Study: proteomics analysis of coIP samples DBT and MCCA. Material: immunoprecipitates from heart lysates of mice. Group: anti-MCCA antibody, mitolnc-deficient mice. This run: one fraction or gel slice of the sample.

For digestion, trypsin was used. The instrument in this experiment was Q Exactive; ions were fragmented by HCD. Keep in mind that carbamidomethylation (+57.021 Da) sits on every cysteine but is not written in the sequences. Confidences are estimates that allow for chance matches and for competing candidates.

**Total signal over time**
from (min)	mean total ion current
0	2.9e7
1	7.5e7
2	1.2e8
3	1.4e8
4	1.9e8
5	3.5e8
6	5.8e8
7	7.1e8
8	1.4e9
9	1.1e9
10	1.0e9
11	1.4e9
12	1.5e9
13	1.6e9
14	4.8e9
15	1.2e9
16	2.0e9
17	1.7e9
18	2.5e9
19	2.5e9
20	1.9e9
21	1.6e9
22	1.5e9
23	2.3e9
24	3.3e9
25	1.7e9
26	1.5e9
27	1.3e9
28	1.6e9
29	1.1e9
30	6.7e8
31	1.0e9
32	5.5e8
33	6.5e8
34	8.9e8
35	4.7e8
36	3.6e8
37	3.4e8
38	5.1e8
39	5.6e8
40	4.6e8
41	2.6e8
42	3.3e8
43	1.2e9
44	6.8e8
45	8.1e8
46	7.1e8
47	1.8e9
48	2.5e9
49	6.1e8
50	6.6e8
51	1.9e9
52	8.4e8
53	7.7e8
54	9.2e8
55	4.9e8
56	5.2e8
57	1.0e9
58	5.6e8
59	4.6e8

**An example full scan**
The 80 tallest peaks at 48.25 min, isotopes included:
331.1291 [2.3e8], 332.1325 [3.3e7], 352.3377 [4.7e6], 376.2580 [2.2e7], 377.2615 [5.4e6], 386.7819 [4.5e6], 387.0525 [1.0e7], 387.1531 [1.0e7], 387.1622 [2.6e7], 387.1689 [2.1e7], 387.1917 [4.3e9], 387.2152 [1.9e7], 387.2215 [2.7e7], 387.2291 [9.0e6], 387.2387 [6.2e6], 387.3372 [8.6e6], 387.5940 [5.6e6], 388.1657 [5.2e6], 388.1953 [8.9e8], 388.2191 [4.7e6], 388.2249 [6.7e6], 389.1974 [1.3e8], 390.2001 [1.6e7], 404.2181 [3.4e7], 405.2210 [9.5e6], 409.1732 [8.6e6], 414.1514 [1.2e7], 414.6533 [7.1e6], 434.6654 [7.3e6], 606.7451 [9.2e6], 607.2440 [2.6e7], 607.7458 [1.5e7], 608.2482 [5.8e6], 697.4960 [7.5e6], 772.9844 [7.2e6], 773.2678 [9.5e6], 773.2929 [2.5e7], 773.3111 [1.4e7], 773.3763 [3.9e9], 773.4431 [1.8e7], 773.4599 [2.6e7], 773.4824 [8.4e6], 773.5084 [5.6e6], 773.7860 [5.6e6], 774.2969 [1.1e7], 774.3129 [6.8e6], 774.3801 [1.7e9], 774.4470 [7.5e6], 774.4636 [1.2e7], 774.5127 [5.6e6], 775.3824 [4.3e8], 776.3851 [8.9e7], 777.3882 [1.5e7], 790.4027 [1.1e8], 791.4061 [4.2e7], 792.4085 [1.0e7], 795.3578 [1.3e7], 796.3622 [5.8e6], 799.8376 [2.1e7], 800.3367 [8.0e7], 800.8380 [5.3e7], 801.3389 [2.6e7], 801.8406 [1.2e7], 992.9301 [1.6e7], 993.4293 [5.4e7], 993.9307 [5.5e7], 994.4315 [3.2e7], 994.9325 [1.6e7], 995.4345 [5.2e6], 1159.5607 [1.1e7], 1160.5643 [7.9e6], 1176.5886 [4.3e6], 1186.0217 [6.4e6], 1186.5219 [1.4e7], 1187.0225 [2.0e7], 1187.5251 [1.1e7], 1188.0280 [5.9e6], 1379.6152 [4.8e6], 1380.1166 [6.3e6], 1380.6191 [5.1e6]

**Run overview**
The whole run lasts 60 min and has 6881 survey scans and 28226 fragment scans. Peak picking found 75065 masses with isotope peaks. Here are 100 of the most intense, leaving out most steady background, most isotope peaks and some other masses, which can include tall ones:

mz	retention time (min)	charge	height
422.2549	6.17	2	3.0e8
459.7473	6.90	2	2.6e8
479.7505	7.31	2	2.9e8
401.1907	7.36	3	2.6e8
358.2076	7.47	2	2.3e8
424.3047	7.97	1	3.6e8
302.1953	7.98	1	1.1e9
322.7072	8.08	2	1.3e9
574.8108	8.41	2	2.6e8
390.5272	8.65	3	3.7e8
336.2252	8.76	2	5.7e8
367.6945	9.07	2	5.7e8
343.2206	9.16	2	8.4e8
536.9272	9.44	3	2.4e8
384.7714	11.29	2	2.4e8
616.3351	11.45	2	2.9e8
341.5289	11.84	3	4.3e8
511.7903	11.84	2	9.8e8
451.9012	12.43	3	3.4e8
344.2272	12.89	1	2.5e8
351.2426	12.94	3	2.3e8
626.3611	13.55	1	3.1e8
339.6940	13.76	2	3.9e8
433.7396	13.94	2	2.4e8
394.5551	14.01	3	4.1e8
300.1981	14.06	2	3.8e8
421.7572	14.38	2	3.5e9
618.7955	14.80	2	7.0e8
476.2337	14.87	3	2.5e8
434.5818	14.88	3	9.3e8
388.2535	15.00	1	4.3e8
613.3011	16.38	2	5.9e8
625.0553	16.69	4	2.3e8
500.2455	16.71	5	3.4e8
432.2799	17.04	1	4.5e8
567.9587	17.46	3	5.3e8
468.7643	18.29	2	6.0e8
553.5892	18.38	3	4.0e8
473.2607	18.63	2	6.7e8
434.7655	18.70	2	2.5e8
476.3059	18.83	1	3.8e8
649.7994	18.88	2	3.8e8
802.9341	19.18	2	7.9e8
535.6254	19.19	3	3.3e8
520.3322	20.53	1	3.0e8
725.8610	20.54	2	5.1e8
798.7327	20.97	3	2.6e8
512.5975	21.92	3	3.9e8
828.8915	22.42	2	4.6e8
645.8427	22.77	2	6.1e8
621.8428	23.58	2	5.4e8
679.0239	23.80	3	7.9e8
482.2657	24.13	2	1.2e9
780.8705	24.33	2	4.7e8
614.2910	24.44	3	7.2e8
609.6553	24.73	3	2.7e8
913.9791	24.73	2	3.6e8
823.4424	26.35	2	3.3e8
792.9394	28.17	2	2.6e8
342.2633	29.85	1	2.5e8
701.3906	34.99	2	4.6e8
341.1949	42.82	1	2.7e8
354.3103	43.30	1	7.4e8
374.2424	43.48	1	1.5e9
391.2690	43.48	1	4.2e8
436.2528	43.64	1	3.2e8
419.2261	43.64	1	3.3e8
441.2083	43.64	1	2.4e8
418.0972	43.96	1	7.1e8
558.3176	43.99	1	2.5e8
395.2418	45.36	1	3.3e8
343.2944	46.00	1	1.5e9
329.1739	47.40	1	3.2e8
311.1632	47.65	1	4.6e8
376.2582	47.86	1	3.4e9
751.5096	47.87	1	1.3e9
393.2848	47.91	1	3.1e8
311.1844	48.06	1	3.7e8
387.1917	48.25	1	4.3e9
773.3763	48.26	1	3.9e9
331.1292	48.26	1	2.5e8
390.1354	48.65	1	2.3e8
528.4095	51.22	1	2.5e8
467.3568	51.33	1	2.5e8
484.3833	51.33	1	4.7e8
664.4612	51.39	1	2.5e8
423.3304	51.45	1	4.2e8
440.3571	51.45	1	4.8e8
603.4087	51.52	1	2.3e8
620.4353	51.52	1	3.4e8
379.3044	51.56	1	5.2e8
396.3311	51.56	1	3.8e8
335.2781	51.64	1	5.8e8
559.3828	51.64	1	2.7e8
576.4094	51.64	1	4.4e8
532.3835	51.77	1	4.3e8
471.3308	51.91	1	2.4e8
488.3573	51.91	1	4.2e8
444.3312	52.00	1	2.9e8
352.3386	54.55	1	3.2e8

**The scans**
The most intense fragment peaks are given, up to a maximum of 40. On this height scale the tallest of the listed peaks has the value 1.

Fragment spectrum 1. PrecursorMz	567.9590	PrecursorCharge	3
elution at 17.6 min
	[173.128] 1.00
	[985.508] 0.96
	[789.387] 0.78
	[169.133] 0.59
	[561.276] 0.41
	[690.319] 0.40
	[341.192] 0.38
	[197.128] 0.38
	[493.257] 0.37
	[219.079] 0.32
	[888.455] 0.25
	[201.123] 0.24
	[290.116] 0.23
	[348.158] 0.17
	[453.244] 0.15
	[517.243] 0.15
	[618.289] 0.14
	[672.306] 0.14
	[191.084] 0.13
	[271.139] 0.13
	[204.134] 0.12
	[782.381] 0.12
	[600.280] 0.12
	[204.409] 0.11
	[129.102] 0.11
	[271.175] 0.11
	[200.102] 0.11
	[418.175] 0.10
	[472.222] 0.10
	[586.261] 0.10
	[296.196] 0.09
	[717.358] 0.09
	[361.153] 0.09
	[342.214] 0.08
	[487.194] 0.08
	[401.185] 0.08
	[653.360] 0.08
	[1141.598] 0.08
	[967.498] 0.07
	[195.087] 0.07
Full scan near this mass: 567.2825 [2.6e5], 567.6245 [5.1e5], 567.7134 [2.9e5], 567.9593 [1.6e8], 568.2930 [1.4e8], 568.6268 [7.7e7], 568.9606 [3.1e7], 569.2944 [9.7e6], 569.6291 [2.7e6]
First choice: SIM[Oxidation]AAAGVPVVEGYHGK (high)
Assigned peaks: a2+ (173.128), y9+ (985.508), y7+ (789.387), internal VP-CO (169.133), y6+ (690.319), y3+ (341.192), internal VP (197.128), y9++ (493.257), internal M[Oxidation]A (219.079), y8+ (888.455), b2+ (201.123), internal M[Oxidation]AA (290.116), b3+ (348.158), b7+ (618.289), y6-H2O+ (672.306), internal M[Oxidation]A-CO (191.084), internal AAAG (271.139), y2+ (204.134), b7-H2O+ (600.280), y1-H2O+ (129.102), internal AAG (200.102), b5-H2O+ (472.222), internal VPV (296.196), b8+ (717.358), internal M[Oxidation]AAA (361.153), internal EGYH (487.194), b4-H2O+ (401.185), b8-CH4SO+ (653.360), b12+ (1141.598), y9-H2O+ (967.498), internal HG (195.087)

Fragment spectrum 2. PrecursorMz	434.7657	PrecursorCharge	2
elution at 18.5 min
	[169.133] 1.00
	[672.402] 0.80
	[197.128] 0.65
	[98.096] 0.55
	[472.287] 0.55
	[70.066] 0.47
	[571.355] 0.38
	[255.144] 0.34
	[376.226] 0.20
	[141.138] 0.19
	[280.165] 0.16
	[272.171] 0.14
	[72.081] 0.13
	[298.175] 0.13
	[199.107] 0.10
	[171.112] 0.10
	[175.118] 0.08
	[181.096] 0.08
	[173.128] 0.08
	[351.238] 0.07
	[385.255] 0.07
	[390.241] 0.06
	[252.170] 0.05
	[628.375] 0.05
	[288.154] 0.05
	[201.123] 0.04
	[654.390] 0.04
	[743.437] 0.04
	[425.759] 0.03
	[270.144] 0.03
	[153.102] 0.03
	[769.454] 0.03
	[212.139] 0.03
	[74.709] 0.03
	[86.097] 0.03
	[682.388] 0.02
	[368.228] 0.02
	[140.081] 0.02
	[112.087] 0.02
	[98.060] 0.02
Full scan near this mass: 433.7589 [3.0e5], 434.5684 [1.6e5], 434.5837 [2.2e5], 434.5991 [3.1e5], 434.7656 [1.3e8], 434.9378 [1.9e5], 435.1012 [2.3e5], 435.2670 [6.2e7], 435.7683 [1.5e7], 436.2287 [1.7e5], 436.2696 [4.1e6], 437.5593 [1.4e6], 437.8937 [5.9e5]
First choice: [Delta:H(2)C(2)]-VATVSLPR (medium)
Assigned peaks: a2+ (169.133), y6+ (672.402), b2+ (197.128), a1+ (98.096), y4+ (472.287), immonium P (70.066), y5+ (571.355), y2-NH3+ (255.144), b3-H2O+ (280.165), y2+ (272.171), immonium V (72.081), b3+ (298.175), y1+ (175.118), internal TV-CO (173.128), y3+ (385.255), internal TVS (288.154), internal TV (201.123), y6-H2O+ (654.390), y7+ (743.437), parent-H2O++ (425.759), internal TVS-H2O (270.144), immonium L/I (86.097), y3-NH3+ (368.228), immonium R-NH3 (112.087)

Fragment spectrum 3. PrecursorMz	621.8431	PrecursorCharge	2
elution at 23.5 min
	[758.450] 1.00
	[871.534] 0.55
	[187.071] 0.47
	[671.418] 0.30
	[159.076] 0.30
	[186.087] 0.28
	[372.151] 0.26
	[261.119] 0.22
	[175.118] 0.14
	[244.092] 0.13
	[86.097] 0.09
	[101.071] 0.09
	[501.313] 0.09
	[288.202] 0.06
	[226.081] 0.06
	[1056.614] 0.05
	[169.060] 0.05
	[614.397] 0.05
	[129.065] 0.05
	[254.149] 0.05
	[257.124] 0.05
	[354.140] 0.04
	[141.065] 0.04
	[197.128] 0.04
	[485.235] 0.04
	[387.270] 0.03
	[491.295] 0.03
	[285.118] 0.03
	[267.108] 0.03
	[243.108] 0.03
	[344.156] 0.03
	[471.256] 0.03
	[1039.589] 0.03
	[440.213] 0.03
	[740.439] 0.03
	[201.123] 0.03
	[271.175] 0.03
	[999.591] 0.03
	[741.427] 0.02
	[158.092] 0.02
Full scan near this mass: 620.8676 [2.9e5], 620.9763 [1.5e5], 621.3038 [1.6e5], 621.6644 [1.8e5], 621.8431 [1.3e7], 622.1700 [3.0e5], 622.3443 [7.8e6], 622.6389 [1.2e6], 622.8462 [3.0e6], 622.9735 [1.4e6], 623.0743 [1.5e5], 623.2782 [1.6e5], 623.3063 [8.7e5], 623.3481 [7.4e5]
First choice: DAGQISGLNVLR (high)
Assigned peaks: y7+ (758.450), y8+ (871.534), b2+ (187.071), y6+ (671.418), a2+ (159.076), internal GQ (186.087), b4+ (372.151), y1+ (175.118), b3+ (244.092), immonium L/I (86.097), immonium Q (101.071), y4+ (501.313), y2+ (288.202), b3-H2O+ (226.081), y10+ (1056.614), b2-H2O+ (169.060), y5+ (614.397), internal AG (129.065), internal AGQ (257.124), b4-H2O+ (354.140), b5+ (485.235), y3+ (387.270), y9-H2O++ (491.295), a4+ (344.156), y10-NH3+ (1039.589), y7-H2O+ (740.439), internal IS (201.123), y2-NH3+ (271.175), y9+ (999.591), y7-NH3+ (741.427), y1-NH3+ (158.092)

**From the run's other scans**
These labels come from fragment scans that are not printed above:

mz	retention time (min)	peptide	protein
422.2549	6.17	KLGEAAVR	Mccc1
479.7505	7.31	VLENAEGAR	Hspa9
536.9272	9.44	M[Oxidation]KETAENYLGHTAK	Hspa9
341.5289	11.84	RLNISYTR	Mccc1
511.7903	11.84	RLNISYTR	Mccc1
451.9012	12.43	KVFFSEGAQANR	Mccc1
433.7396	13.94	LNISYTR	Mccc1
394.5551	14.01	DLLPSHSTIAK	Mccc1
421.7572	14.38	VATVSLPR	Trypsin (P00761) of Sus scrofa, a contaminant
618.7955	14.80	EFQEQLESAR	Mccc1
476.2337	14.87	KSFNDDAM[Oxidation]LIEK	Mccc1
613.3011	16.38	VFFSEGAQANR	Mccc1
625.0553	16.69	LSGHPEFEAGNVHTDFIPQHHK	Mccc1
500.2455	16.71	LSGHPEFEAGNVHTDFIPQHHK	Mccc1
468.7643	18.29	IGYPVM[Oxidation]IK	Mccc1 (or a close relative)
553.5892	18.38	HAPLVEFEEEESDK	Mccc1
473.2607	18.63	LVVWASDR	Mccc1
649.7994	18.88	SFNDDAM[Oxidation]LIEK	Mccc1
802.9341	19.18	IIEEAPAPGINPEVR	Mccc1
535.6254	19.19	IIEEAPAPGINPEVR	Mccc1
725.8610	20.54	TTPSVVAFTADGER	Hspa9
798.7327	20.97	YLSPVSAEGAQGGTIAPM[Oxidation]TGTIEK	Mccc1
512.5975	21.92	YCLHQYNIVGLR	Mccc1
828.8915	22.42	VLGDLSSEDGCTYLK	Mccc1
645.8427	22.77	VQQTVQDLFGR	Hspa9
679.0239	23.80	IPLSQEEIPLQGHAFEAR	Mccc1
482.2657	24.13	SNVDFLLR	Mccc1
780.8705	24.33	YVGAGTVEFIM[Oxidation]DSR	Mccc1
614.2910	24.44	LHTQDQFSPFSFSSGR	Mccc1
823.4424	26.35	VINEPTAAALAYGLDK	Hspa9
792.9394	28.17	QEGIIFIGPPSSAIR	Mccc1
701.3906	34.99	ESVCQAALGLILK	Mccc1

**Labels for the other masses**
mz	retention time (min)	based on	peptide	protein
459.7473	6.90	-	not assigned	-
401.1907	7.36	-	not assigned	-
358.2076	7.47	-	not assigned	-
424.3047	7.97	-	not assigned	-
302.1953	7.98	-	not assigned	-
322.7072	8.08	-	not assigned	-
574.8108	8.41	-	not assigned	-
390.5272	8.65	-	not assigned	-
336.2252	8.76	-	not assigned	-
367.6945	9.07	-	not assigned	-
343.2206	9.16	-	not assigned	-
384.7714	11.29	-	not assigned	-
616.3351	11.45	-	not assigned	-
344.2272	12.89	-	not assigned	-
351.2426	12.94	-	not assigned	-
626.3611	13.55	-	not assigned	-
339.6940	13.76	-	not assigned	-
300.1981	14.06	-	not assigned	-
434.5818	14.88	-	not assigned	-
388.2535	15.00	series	likely an ethoxylated polymer, in a series with steps of C2H4O	-
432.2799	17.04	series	likely an ethoxylated polymer, in a series with steps of C2H4O	-
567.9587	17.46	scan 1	SIM[Oxidation]AAAGVPVVEGYHGK	Mccc1
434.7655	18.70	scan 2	[Delta:H(2)C(2)]-VATVSLPR (uncertain)	Trypsin (P00761) of Sus scrofa, a contaminant, if the peptide is right
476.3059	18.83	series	likely an ethoxylated polymer, in a series with steps of C2H4O	-
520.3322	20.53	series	likely an ethoxylated polymer, in a series with steps of C2H4O	-
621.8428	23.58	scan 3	DAGQISGLNVLR	Hspa9
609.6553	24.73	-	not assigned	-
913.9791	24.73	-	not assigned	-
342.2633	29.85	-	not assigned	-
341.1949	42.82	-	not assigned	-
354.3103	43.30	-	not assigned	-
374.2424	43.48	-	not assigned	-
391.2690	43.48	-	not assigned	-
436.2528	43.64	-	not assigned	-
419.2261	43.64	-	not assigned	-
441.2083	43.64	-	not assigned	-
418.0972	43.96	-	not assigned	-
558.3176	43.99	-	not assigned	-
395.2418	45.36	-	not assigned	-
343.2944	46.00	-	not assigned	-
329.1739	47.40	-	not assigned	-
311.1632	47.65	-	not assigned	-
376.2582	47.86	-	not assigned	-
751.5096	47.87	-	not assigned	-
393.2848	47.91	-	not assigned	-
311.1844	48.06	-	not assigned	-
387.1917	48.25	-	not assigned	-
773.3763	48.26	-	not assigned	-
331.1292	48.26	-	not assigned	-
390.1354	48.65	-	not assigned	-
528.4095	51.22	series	likely an ethoxylated polymer, in a series with steps of C2H4O	-
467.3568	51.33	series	likely an ethoxylated polymer, in a series with steps of C2H4O	-
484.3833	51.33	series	likely an ethoxylated polymer, in a series with steps of C2H4O	-
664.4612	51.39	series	likely an ethoxylated polymer, in a series with steps of C2H4O	-
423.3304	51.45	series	likely an ethoxylated polymer, in a series with steps of C2H4O	-
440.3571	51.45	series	likely an ethoxylated polymer, in a series with steps of C2H4O	-
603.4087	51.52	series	likely an ethoxylated polymer, in a series with steps of C2H4O	-
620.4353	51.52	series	likely an ethoxylated polymer, in a series with steps of C2H4O	-
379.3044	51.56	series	likely an ethoxylated polymer, in a series with steps of C2H4O	-
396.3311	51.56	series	likely an ethoxylated polymer, in a series with steps of C2H4O	-
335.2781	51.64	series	likely an ethoxylated polymer, in a series with steps of C2H4O	-
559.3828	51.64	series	likely an ethoxylated polymer, in a series with steps of C2H4O	-
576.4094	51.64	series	likely an ethoxylated polymer, in a series with steps of C2H4O	-
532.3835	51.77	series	likely an ethoxylated polymer, in a series with steps of C2H4O	-
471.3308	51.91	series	likely an ethoxylated polymer, in a series with steps of C2H4O	-
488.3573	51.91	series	likely an ethoxylated polymer, in a series with steps of C2H4O	-
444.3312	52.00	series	likely an ethoxylated polymer, in a series with steps of C2H4O	-
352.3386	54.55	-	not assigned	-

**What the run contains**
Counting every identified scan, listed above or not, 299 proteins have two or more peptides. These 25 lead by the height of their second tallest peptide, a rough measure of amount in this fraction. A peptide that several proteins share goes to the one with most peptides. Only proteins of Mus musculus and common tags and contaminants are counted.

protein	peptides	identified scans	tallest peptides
Methylcrotonoyl-CoA carboxylase subunit alpha, mitochondrial (Mccc1, Q99MR8)	121	689	1.2e9 9.8e8 7.9e8
Stress-70 protein, mitochondrial (Hspa9, P38647)	85	435	6.1e8 5.4e8 5.1e8
Sarcoplasmic/endoplasmic reticulum calcium ATPase 2 (Atp2a2, O55143)	57	206	1.5e8 1.3e8 1.0e8
Keratin, type II cytoskeletal 1 (KRT1, P04264, Homo sapiens), a common contaminant	48	132	1.3e8 1.3e8 1.3e8
Keratin, type I cytoskeletal 10 (KRT10, P13645, Homo sapiens), a common contaminant	31	78	1.1e8 1.1e8 1.1e8
Glycogen phosphorylase, muscle form (Pygm, Q9WUB3)	62	133	1.0e8 1.0e8 9.4e7
Myosin-6 (Myh6, Q02566)	144	293	1.0e8 9.6e7 9.4e7
ADP/ATP translocase 1 (Slc25a4, P48962)	24	44	1.4e8 8.0e7 7.7e7
Trifunctional enzyme subunit alpha, mitochondrial (Hadha, Q8BMS1)	37	100	7.3e7 7.2e7 7.2e7
ATP synthase F(1) complex subunit alpha, mitochondrial (Atp5f1a, Q03265)	37	81	8.2e7 6.2e7 6.0e7
Heterogeneous nuclear ribonucleoprotein U (Hnrnpu, Q8VEK3)	31	53	5.7e7 5.5e7 5.4e7
Endoplasmic reticulum chaperone BiP (Hspa5, P20029)	44	89	7.3e7 5.4e7 5.0e7
Albumin (ALB, P02769, Bos taurus), a common contaminant	41	77	7.2e7 5.4e7 5.1e7
Immunoglobulin heavy constant gamma 2A (Ighg2a, P01865) (or a close relative)	15	63	9.4e7 5.4e7 4.3e7
Heat shock cognate 71 kDa protein (Hspa8, P63017)	36	79	6.1e7 5.3e7 5.1e7
Carnitine O-palmitoyltransferase 1, muscle isoform (Cpt1b, Q924X2)	32	73	7.1e7 4.4e7 4.0e7
MICOS complex subunit Mic60 (Immt, Q8CAQ8)	53	83	4.2e7 4.1e7 3.6e7
Keratin, type I cytoskeletal 9 (KRT9, P35527, Homo sapiens), a common contaminant	27	60	7.4e7 4.1e7 2.9e7
Keratin, type II cytoskeletal 2 epidermal (KRT2, P35908, Homo sapiens), a common contaminant	34	63	5.8e7 4.0e7 3.9e7
Actin, alpha cardiac muscle 1 (Actc1, P68033) (or a close relative)	18	28	4.1e7 3.8e7 3.0e7
ATP-dependent 6-phosphofructokinase, muscle type (Pfkm, P47857)	29	62	5.1e7 3.7e7 3.2e7
Immunoglobulin heavy constant mu (Ighm, P01872)	18	38	3.8e7 3.6e7 3.4e7
Glycogen phosphorylase, brain form (Pygb, Q8CI94)	33	53	3.4e7 3.1e7 2.9e7
Aconitate hydratase, mitochondrial (Aco2, Q99KI0)	36	74	3.4e7 3.0e7 2.9e7
Trypsin (P00761, Sus scrofa), a common contaminant	9	66	3.5e9 2.9e7 2.3e7